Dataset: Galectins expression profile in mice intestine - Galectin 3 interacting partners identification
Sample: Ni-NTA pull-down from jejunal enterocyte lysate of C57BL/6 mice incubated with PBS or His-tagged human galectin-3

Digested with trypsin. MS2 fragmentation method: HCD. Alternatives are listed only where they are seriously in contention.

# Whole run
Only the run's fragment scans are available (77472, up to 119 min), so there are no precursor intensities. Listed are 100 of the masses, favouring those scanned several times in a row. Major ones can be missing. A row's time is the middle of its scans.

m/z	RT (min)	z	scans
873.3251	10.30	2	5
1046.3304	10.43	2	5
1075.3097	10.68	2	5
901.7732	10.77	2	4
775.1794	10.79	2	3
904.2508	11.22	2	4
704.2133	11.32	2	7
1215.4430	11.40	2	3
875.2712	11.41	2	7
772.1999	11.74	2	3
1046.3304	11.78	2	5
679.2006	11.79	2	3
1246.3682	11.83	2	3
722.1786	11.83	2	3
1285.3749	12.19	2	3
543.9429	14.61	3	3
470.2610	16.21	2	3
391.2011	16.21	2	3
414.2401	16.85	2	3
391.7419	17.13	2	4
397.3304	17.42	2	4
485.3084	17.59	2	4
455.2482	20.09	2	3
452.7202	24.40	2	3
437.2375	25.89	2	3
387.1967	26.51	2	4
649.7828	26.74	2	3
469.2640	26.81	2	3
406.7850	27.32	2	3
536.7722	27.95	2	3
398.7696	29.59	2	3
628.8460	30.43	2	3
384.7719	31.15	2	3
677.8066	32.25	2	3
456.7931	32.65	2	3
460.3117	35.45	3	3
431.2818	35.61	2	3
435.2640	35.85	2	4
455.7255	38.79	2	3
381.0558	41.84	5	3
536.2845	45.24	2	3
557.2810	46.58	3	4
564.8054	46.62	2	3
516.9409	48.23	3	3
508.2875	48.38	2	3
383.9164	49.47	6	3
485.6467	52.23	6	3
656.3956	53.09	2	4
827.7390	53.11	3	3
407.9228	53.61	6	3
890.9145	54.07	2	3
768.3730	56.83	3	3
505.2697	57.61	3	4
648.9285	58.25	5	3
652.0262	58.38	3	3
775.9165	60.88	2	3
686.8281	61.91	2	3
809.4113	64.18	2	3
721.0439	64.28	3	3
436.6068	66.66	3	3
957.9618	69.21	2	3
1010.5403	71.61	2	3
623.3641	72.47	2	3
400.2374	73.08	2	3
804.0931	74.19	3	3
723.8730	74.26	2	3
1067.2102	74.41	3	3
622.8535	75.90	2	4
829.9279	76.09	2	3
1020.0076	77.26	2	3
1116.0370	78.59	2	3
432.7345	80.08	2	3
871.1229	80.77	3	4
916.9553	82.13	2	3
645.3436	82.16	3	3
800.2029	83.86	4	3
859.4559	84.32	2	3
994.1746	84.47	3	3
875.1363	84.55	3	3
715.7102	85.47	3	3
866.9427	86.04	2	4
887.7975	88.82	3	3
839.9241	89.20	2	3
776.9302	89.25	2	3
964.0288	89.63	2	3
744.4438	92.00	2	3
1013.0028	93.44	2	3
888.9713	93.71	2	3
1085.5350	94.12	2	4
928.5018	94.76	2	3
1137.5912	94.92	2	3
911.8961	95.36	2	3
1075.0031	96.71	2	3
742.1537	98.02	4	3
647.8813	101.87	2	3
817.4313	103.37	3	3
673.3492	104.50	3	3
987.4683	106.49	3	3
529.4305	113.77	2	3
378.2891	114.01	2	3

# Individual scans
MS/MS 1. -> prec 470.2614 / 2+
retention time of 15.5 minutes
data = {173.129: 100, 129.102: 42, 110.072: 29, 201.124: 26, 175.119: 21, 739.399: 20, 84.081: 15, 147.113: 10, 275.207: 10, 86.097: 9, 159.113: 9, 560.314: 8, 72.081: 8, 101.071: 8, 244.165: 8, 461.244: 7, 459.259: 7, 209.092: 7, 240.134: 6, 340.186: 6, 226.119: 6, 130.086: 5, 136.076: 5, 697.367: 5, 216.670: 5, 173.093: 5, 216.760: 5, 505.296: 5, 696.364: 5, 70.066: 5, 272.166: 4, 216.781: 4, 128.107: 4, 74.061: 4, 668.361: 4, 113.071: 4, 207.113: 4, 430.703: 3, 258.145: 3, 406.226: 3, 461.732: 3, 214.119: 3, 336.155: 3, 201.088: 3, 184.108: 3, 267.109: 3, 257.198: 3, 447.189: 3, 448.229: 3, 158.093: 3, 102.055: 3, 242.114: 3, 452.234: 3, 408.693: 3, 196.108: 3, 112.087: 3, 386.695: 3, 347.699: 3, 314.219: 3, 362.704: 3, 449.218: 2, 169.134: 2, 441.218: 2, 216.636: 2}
Shortlist:
1. TVAYTEKK [99%]
Marked peaks: 72.081 is imm. V; 74.061 is a(1); 84.081 is imm. K-NH3; 102.055 is imm. E; 129.102 is y(1)-H2O; 130.086 is y(1)-NH3; 136.076 is imm. Y; 147.113 is y(1); 173.129 is a(2); 201.124 is b(2); 240.134 is int. EK-H2O; 244.165 is a(3); 257.198 is y(2)-H2O; 258.145 is int. EK; 275.207 is y(2); 336.155 is int. AYT; 505.296 is y(4); 668.361 is y(5); 739.399 is y(6)

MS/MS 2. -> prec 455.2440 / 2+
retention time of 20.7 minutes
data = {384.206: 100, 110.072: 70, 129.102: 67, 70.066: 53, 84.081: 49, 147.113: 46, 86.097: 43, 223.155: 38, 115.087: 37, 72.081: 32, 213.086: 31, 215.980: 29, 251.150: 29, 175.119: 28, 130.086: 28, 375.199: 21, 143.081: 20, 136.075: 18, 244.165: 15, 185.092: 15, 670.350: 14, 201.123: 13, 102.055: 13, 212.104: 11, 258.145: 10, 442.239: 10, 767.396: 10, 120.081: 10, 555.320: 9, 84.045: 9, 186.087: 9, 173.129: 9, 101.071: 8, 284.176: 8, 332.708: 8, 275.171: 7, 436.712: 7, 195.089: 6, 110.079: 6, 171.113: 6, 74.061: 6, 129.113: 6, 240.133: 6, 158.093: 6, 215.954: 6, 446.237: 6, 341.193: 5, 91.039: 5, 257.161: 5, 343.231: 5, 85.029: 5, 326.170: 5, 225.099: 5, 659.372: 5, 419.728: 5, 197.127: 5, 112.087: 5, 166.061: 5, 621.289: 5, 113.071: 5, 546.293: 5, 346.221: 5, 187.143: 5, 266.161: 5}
Shortlist:
1. AAPDITGHK [99%]
Marked peaks: 70.066 is imm. P; 74.061 is imm. T; 84.081 is imm. K-NH3; 86.097 is imm. L/I; 110.072 is imm. H; 115.087 is a(2); 129.102 is y(1)-H2O; 130.086 is y(1)-NH3; 143.081 is b(2); 147.113 is y(1); 185.092 is int. PD-CO; 195.089 is int. GH; 213.086 is int. PD; 240.133 is b(3); 266.161 is y(2)-H2O; 284.176 is y(2); 326.170 is int. PDI; 341.193 is y(3); 375.199 is y(7)-H2O²⁺; 384.206 is y(7)²⁺; 419.728 is y(8)²⁺; 442.239 is y(4); 446.237 is precursor-H2O²⁺; 555.320 is y(5); 670.350 is y(6); 767.396 is y(7)

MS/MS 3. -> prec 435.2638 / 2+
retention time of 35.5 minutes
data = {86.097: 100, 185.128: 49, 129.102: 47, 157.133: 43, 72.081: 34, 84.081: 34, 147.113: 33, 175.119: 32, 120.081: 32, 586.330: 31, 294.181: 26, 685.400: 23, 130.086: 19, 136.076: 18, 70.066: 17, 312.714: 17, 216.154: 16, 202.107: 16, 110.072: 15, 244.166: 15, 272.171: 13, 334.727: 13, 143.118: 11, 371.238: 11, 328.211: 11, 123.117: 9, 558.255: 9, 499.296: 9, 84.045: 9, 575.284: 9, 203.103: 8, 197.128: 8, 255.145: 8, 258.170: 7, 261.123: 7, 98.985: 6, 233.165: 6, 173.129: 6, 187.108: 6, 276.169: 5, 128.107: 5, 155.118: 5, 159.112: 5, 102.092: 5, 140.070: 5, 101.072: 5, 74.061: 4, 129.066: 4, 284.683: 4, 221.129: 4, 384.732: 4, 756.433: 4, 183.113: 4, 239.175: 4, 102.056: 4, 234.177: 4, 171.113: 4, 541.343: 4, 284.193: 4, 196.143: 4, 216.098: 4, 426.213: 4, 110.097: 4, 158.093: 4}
Shortlist:
1. LAVSQVPR [99%]
Marked peaks: 70.066 is imm. P; 72.081 is imm. V; 84.045 is imm. Q-NH3; 86.097 is imm. L/I; 101.072 is imm. Q; 143.118 is int. AV-CO; 157.133 is a(2); 158.093 is y(1)-NH3; 159.112 is int. VS-CO; 171.113 is int. AV; 175.119 is y(1); 185.128 is b(2); 187.108 is int. VS; 197.128 is int. VP; 216.098 is int. SQ; 255.145 is y(2)-NH3; 272.171 is y(2); 284.193 is b(3); 371.238 is y(3); 586.330 is y(5); 685.400 is y(6); 756.433 is y(7)

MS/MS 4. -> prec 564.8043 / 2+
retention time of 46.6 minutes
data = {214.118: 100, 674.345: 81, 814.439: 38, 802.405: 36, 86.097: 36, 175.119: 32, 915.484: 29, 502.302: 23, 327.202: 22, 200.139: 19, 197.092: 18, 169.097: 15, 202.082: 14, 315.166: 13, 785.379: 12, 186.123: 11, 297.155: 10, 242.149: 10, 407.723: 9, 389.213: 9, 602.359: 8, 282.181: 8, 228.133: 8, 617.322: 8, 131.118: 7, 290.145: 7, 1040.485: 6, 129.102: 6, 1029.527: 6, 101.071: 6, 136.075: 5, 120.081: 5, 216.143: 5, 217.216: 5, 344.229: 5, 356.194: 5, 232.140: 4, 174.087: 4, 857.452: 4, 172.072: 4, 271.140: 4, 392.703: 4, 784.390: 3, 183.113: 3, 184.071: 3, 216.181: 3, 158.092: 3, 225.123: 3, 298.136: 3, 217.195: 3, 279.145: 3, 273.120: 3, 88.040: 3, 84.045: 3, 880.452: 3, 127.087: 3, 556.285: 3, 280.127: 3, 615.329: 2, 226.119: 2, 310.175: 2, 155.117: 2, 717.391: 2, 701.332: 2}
Shortlist:
1. VNLQGDIVDR [99%]
Marked peaks: 84.045 is imm. Q-NH3; 86.097 is imm. L/I; 88.040 is imm. D; 101.071 is imm. Q; 158.092 is y(1)-NH3; 175.119 is y(1); 186.123 is a(2); 197.092 is b(2)-NH3; 200.139 is int. NL-CO; 214.118 is b(2); 228.133 is int. NL; 242.149 is int. LQ; 273.120 is y(2)-NH3; 290.145 is y(2); 310.175 is b(3)-NH3; 327.202 is b(3); 356.194 is int. NLQ; 389.213 is y(3); 392.703 is y(7)-H2O²⁺; 502.302 is y(4); 556.285 is precursor-NH3²⁺; 617.322 is y(5); 674.345 is y(6); 784.390 is y(7)-H2O; 785.379 is y(7)-NH3; 802.405 is y(7); 915.484 is y(8); 1029.527 is y(9)

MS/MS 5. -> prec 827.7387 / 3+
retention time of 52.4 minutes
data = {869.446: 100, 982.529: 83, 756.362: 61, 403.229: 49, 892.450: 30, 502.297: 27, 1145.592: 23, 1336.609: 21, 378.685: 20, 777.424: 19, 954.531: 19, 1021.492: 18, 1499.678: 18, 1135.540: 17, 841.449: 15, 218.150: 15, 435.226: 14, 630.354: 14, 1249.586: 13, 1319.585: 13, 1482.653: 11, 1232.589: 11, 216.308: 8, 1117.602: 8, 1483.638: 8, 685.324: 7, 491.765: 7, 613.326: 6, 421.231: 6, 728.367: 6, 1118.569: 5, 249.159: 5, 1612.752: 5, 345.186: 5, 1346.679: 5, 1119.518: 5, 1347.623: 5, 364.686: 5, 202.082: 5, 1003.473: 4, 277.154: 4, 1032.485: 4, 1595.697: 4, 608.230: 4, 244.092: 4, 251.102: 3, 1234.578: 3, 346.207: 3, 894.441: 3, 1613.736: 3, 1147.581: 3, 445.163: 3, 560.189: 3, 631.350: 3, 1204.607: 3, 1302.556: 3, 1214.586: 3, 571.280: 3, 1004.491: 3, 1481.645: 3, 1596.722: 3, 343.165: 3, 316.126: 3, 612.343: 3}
Shortlist:
1. TSRPENAIIYSNNEDFQVGQAK [99%]
Marked peaks: 202.082 is int. SN; 218.150 is y(2); 244.092 is int. EN; 249.159 is int. IY-CO; 251.102 is int. YS; 277.154 is int. IY; 316.126 is int. SNN; 343.165 is b(6)²⁺; 345.186 is b(3); 346.207 is y(3); 378.685 is b(7)²⁺; 403.229 is y(4); 435.226 is b(8)²⁺; 445.163 is int. SNNE; 491.765 is b(9)²⁺; 502.297 is y(5); 571.280 is b(5); 613.326 is y(6)-NH3; 630.354 is y(6); 685.324 is b(6); 728.367 is a(7); 756.362 is b(7); 777.424 is y(7); 841.449 is a(8); 869.446 is b(8); 892.450 is y(8); 954.531 is a(9); 982.529 is b(9); 1003.473 is y(9)-H2O; 1021.492 is y(9); 1117.602 is a(10); 1135.540 is y(10); 1145.592 is b(10); 1249.586 is y(11); 1319.585 is y(12)-NH3; 1336.609 is y(12); 1482.653 is y(13)-NH3; 1499.678 is y(13); 1612.752 is y(14)

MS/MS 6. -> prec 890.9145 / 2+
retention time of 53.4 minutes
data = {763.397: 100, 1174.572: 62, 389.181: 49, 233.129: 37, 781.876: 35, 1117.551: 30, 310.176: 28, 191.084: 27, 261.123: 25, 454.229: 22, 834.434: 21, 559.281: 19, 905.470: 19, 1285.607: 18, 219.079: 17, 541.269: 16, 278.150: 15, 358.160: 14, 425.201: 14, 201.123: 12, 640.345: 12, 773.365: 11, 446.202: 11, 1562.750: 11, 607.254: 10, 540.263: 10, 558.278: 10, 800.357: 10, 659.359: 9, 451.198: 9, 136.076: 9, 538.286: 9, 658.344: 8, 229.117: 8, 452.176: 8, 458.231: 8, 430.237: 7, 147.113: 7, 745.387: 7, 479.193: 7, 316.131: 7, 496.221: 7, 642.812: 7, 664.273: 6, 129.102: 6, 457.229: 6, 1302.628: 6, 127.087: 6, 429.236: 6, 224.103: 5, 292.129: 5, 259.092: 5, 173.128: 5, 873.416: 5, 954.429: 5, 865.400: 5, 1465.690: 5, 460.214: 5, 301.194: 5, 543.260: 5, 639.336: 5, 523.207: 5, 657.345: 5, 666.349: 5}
Shortlist:
1. M[Oxidation]APYQGPDAAPGALDYK [99%]
Marked peaks: 129.102 is y(1)-H2O; 136.076 is imm. Y; 147.113 is y(1); 191.084 is a(2); 201.123 is int. LD-CO; 219.079 is b(2); 229.117 is int. LD; 233.129 is int. PY-CO; 261.123 is int. PY; 292.129 is int. YQ; 310.176 is y(2); 316.131 is b(3); 389.181 is int. PYQ; 425.201 is y(3); 446.202 is int. PYQG; 451.198 is a(4); 454.229 is int. PGALD; 479.193 is b(4); 538.286 is y(4); 559.281 is y(11)²⁺; 607.254 is b(5); 642.812 is y(13)-H2O²⁺; 664.273 is b(6); 666.349 is y(6); 745.387 is y(7)-H2O; 763.397 is y(7); 773.365 is y(15)-NH3²⁺; 781.876 is y(15)²⁺; 834.434 is y(8); 905.470 is y(9); 954.429 is b(10)-CH4SO; 1117.551 is y(11); 1174.572 is y(12); 1285.607 is y(13)-NH3; 1302.628 is y(13); 1465.690 is y(14); 1562.750 is y(15)

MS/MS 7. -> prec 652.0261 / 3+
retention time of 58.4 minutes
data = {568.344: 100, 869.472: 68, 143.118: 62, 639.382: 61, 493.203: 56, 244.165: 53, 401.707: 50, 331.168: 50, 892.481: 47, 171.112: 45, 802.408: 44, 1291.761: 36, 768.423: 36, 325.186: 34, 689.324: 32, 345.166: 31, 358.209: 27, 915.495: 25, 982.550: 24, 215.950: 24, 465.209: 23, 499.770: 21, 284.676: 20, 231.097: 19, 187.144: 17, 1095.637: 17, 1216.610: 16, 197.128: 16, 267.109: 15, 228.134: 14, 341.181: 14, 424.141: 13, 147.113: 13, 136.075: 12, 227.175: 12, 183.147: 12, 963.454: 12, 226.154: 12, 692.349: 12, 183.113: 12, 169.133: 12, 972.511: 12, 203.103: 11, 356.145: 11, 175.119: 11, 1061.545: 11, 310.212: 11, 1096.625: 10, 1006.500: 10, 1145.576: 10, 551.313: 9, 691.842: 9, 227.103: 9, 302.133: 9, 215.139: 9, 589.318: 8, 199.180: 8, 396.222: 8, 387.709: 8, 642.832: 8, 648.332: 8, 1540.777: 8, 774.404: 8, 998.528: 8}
Shortlist:
1. VAPEEHPVLLTEAPLNPK [95%]
Marked peaks: 143.118 is a(2); 147.113 is y(1); 169.133 is int. PV-CO; 171.112 is b(2); 187.144 is int. LT-CO; 197.128 is int. PV; 199.180 is int. LL-CO; 203.103 is int. TE-CO; 215.139 is int. LT; 226.154 is y(2)-H2O; 227.103 is int. PE; 227.175 is int. LL; 228.134 is int. LN; 231.097 is int. TE; 244.165 is y(2); 267.109 is int. EH; 284.676 is y(5)²⁺; 302.133 is int. TEA; 310.212 is int. PVL; 325.186 is int. PLN; 341.181 is y(3)-NH3; 356.145 is int. PEE; 358.209 is y(3); 396.222 is int. APLN; 493.203 is int. PEEH; 551.313 is y(5)-NH3; 568.344 is y(5); 639.382 is y(6); 689.324 is int. PEEHPV; 768.423 is y(7); 869.472 is y(8); 892.481 is y(16)²⁺; 972.511 is b(9); 982.550 is y(9); 1095.637 is y(10); 1291.761 is y(12)

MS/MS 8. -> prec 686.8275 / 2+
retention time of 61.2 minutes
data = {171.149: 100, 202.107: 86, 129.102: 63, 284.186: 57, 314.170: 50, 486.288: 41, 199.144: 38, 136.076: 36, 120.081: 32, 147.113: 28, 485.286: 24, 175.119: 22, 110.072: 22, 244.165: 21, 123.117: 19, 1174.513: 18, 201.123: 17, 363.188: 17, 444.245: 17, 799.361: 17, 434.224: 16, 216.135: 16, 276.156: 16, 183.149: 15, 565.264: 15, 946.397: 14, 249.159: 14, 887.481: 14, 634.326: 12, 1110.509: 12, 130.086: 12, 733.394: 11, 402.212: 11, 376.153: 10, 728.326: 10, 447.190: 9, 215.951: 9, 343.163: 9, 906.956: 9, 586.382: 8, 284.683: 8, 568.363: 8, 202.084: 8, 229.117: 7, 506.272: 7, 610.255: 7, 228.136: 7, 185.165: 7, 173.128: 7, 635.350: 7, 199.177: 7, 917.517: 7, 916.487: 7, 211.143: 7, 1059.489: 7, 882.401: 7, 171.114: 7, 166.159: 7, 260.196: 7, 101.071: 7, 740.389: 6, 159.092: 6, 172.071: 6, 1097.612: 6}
Shortlist:
1. VVDLM[Oxidation]AYMASKE [99%]
Marked peaks: 136.076 is imm. Y; 171.149 is a(2); 199.144 is b(2); 276.156 is y(2); 314.170 is b(3); 363.188 is y(3); 376.153 is int. DLM[Oxidation]; 434.224 is y(4); 447.190 is int. DLM[Oxidation]A; 565.264 is y(5); 728.326 is y(6); 799.361 is y(7); 882.401 is y(8)-CH4SO; 946.397 is y(8); 1059.489 is y(9); 1110.509 is y(10)-CH4SO; 1174.513 is y(10)

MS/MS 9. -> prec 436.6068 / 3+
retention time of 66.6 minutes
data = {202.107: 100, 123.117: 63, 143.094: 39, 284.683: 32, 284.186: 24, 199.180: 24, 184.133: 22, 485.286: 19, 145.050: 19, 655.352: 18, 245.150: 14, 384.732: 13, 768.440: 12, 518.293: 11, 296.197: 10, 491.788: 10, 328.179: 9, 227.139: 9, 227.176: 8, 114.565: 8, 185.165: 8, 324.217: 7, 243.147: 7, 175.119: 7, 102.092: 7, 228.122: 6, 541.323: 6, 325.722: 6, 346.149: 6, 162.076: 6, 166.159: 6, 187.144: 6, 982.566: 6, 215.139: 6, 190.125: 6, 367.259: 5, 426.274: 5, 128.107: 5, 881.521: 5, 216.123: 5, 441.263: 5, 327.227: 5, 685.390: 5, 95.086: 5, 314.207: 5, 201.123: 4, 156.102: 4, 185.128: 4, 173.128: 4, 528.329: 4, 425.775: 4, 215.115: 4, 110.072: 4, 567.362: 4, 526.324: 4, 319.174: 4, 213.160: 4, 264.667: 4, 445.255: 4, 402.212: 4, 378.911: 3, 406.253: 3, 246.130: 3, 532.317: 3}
Shortlist:
1. ILVTLLHTLER [99%]
Marked peaks: 110.072 is imm. H; 175.119 is y(1); 199.180 is a(2); 227.176 is b(2); 319.174 is y(5)-H2O²⁺; 328.179 is y(5)²⁺; 441.263 is y(7)²⁺; 491.788 is y(8)²⁺; 518.293 is y(4); 532.317 is y(9)-H2O²⁺; 541.323 is y(9)²⁺; 655.352 is y(5); 768.440 is y(6); 881.521 is y(7); 982.566 is y(8)

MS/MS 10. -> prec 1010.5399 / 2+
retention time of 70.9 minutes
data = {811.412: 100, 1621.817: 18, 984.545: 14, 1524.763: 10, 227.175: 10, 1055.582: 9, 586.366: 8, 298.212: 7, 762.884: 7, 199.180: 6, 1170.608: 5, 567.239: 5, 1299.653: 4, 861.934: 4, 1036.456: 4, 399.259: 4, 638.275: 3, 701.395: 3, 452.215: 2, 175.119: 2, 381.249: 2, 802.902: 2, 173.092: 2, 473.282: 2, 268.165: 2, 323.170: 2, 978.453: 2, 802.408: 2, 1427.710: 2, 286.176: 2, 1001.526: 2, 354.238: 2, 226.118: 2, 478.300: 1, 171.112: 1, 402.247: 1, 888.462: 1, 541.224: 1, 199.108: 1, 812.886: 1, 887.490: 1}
Shortlist:
1. ILATPPQEDAPSVDIANIR [99%]
Marked peaks: 171.112 is int. TP-CO; 173.092 is int. AT; 175.119 is y(1); 199.108 is int. TP; 199.180 is a(2); 226.118 is int. PQ; 227.175 is b(2); 268.165 is int. LAT-H2O; 286.176 is int. LAT; 298.212 is b(3); 323.170 is int. PPQ; 381.249 is b(4)-H2O; 399.259 is b(4); 402.247 is y(3); 452.215 is int. PPQE; 473.282 is y(4); 478.300 is b(5)-H2O; 541.224 is int. PQEDA; 567.239 is int. PPQED; 586.366 is y(5); 638.275 is int. PPQEDA; 701.395 is y(6); 762.884 is y(14)²⁺; 802.408 is y(15)-H2O²⁺; 802.902 is y(15)-NH3²⁺; 811.412 is y(15)²⁺; 861.934 is y(16)²⁺; 887.490 is y(8); 984.545 is y(9); 1001.526 is precursor-H2O²⁺; 1055.582 is y(10); 1170.608 is y(11); 1299.653 is y(12); 1427.710 is y(13); 1524.763 is y(14); 1621.817 is y(15)

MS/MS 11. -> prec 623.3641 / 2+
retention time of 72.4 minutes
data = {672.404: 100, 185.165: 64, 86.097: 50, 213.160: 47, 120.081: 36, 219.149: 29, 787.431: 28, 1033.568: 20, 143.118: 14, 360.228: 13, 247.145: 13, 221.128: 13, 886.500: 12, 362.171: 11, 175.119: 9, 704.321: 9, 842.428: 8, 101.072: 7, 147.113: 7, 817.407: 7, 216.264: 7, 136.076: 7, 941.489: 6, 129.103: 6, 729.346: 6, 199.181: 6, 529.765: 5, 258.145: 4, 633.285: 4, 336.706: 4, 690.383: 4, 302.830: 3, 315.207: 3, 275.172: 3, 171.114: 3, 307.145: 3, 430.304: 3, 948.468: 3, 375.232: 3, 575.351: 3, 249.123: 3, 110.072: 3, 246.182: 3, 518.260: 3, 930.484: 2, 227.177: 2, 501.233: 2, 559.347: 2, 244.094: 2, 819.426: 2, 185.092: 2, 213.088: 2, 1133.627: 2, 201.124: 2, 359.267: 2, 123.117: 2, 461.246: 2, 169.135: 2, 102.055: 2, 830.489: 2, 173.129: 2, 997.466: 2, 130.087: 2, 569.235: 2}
Shortlist:
1. IVFVDPSLTVR [99%]
Marked peaks: 86.097 is imm. L/I; 120.081 is imm. F; 173.129 is int. SL-CO; 175.119 is y(1); 185.092 is int. PS; 185.165 is a(2); 201.124 is int. SL; 213.088 is int. DP; 213.160 is b(2); 219.149 is int. VF-CO; 247.145 is int. VF; 336.706 is y(6)²⁺; 360.228 is b(3); 362.171 is int. FVD; 375.232 is y(3); 575.351 is y(5); 672.404 is y(6); 787.431 is y(7); 886.500 is y(8); 1033.568 is y(9)
Likely interfering peptide: KEQDDLLVLLADQDQK (3+), giving 147.113 is y(1); 258.145 is b(2); 275.172 is y(2); 501.233 is b(4); 518.260 is y(4); 633.285 is y(5); 704.321 is y(6); 729.346 is b(6); 817.407 is y(7); 842.428 is b(7); 930.484 is y(8); 941.489 is b(8)

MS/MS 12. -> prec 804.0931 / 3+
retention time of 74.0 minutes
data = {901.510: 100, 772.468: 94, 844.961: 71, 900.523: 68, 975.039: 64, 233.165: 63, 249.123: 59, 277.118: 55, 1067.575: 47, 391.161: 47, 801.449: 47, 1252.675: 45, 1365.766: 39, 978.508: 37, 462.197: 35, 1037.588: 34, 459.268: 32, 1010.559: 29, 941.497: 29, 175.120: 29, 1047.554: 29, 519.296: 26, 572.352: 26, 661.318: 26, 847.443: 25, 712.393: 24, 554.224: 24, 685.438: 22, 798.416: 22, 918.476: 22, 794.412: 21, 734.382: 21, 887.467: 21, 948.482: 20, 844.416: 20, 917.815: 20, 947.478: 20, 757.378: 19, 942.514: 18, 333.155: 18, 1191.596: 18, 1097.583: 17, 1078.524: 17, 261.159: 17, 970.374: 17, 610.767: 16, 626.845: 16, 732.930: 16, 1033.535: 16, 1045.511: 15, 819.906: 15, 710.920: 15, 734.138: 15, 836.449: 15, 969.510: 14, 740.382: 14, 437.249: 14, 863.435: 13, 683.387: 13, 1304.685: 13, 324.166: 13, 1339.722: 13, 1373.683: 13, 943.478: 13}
Shortlist:
1. FENAFLSHVISQHQSLLGNIR [99%]
Marked peaks: 175.120 is y(1); 233.165 is int. FL-CO; 249.123 is a(2); 261.159 is int. FL; 277.118 is b(2); 324.166 is int. SHV; 333.155 is int. NAF; 391.161 is b(3); 437.249 is int. LSHV; 459.268 is y(4); 462.197 is b(4); 519.296 is y(9)²⁺; 572.352 is y(5); 626.845 is y(11)²⁺; 683.387 is y(12)²⁺; 685.438 is y(6); 732.930 is y(13)²⁺; 772.468 is y(7); 798.416 is precursor-NH3³⁺; 801.449 is y(14)²⁺; 819.906 is b(14)²⁺; 836.449 is y(15)-NH3²⁺; 844.961 is y(15)²⁺; 863.435 is b(15)²⁺; 900.523 is y(8); 901.510 is y(16)²⁺; 975.039 is y(17)²⁺; 1010.559 is y(18)²⁺; 1037.588 is y(9); 1045.511 is b(9); 1067.575 is y(19)²⁺; 1252.675 is y(11); 1365.766 is y(12); 1373.683 is b(12)

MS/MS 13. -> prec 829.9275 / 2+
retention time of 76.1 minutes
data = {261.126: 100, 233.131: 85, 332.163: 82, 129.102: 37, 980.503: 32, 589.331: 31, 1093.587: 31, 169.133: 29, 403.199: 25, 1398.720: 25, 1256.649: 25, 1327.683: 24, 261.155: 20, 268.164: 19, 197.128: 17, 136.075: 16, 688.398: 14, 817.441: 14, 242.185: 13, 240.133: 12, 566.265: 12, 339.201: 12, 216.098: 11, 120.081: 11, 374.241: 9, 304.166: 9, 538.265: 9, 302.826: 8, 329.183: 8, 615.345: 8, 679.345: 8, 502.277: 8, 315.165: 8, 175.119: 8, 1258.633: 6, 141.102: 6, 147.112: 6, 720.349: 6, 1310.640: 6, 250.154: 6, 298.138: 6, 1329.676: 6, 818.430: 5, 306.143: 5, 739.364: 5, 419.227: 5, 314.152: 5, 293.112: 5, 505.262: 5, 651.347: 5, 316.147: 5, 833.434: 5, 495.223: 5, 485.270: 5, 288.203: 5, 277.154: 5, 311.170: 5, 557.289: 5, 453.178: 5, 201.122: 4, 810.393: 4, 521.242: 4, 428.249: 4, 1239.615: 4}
Shortlist:
1. M[Oxidation]LAAYLYEVSQLKN [99%]
Marked peaks: 136.075 is imm. Y; 197.128 is b(2)-CH4SO; 216.098 is int. SQ; 233.131 is a(2); 242.185 is int. LK; 261.126 is b(2); 261.155 is y(2); 268.164 is b(3)-CH4SO; 277.154 is int. YL; 293.112 is int. YE; 298.138 is int. EVS-H2O; 304.166 is a(3); 306.143 is int. AAY; 311.170 is int. SQL-H2O; 314.152 is b(3)-H2O; 315.165 is int. VSQ; 316.147 is int. EVS; 329.183 is int. SQL; 332.163 is b(3); 339.201 is b(4)-CH4SO; 374.241 is y(3); 403.199 is b(4); 419.227 is int. LAAY; 428.249 is int. VSQL; 485.270 is y(4)-NH3; 505.262 is int. LYEV; 538.265 is a(5); 566.265 is b(5); 589.331 is y(5); 615.345 is b(6)-CH4SO; 679.345 is b(6); 688.398 is y(6); 817.441 is y(7); 980.503 is y(8); 1093.587 is y(9); 1239.615 is y(10)-NH3; 1256.649 is y(10); 1327.683 is y(11)

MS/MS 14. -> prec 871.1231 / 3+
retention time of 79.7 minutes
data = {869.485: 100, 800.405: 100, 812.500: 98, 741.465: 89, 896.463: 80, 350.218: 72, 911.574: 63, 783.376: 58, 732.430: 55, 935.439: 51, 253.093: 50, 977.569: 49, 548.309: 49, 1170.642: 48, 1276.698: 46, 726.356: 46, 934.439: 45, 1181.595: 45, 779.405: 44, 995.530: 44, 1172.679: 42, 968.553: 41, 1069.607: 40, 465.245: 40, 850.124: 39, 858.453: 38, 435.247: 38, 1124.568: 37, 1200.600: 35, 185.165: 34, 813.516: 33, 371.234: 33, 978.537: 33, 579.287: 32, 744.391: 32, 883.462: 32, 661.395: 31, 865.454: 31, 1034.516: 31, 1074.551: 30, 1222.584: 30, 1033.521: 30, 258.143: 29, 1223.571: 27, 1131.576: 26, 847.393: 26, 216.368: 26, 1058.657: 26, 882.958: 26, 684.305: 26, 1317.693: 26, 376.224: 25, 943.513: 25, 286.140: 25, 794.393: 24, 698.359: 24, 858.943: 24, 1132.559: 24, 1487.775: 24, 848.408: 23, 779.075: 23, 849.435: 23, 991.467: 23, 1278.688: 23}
Shortlist:
1. VIHDNFGIVEGLM[Oxidation]TTVHAITATQK [99%]
Marked peaks: 185.165 is a(2); 253.093 is int. HD; 258.143 is y(2)-NH3; 286.140 is int. VEG; 350.218 is b(3); 376.224 is y(3); 435.247 is y(8)²⁺; 465.245 is b(4); 548.309 is y(5); 579.287 is b(5); 661.395 is y(6); 698.359 is a(6); 726.356 is b(6); 732.430 is y(7); 744.391 is y(14)²⁺; 783.376 is b(7); 800.405 is y(15)-NH3²⁺; 849.435 is y(16)-H2O²⁺; 858.453 is y(16)²⁺; 865.454 is precursor-NH3³⁺; 869.485 is y(8); 896.463 is b(8); 943.513 is y(18)²⁺; 968.553 is y(9); 995.530 is b(9); 1069.607 is y(10); 1074.551 is b(20)-NH3²⁺; 1124.568 is b(10); 1131.576 is y(21)²⁺; 1170.642 is y(11); 1181.595 is b(11); 1317.693 is y(12); 1487.775 is y(14)

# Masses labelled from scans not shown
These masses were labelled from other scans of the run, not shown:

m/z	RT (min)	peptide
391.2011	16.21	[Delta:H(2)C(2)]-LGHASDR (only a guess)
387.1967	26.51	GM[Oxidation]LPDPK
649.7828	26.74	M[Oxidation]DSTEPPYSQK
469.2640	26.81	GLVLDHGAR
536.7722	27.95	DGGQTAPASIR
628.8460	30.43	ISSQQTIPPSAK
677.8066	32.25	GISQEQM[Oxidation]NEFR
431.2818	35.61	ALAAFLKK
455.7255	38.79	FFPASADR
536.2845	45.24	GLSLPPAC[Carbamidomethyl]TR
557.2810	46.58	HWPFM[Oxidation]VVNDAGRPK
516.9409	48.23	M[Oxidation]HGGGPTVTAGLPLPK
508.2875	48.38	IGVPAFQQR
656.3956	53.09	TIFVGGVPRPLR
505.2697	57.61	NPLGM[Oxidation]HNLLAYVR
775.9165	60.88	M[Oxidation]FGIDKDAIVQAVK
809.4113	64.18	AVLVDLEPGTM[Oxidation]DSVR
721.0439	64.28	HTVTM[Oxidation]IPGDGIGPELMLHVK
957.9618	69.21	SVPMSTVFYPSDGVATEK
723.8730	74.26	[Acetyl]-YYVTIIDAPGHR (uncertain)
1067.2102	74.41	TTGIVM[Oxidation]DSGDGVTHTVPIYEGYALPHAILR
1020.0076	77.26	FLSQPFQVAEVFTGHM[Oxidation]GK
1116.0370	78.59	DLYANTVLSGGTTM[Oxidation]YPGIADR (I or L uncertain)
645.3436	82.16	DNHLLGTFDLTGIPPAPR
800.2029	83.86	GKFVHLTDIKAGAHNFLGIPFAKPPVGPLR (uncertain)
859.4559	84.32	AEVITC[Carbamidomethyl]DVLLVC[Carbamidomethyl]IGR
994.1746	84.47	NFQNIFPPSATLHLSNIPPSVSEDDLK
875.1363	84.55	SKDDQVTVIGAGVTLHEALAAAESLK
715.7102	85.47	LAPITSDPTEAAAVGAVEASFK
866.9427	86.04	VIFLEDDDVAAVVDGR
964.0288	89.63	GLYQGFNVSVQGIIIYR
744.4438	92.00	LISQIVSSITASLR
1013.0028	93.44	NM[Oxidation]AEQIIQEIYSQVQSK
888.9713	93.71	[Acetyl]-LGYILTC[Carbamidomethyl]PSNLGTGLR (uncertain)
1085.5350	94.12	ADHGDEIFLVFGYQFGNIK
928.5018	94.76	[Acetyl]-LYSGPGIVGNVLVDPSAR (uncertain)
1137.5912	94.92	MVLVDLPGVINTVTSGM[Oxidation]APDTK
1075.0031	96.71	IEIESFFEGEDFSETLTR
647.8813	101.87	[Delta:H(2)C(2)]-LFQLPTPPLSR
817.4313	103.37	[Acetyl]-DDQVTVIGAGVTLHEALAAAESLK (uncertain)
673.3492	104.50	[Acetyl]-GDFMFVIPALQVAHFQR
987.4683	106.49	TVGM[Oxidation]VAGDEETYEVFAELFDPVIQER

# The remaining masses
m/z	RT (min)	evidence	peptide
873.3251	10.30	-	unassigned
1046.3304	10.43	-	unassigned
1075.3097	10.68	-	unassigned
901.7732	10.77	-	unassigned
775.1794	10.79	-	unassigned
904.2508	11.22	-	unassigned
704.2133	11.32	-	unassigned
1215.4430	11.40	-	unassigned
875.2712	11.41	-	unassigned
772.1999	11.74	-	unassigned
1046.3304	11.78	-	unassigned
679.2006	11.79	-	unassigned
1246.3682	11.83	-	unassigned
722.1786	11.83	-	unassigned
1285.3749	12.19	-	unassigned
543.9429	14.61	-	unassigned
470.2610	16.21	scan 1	TVAYTEKK
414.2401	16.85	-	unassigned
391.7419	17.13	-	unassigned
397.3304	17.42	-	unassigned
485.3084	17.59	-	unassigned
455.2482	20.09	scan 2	AAPDITGHK
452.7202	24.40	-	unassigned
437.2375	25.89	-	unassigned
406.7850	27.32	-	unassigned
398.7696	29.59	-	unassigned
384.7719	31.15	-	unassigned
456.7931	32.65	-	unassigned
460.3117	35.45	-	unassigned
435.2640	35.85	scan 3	LAVSQVPR
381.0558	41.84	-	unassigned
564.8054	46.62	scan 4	VNLQGDIVDR
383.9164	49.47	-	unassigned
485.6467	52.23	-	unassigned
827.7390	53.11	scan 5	TSRPENAIIYSNNEDFQVGQAK
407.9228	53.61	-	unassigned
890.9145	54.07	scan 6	M[Oxidation]APYQGPDAAPGALDYK
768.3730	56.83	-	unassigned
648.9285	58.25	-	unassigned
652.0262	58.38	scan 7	VAPEEHPVLLTEAPLNPK
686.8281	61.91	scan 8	VVDLM[Oxidation]AYMASKE
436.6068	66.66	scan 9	ILVTLLHTLER
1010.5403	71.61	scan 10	ILATPPQEDAPSVDIANIR
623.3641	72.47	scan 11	IVFVDPSLTVR
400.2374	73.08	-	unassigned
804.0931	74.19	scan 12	FENAFLSHVISQHQSLLGNIR
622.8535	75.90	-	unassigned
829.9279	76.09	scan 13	M[Oxidation]LAAYLYEVSQLKN
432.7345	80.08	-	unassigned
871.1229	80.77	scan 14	VIHDNFGIVEGLM[Oxidation]TTVHAITATQK
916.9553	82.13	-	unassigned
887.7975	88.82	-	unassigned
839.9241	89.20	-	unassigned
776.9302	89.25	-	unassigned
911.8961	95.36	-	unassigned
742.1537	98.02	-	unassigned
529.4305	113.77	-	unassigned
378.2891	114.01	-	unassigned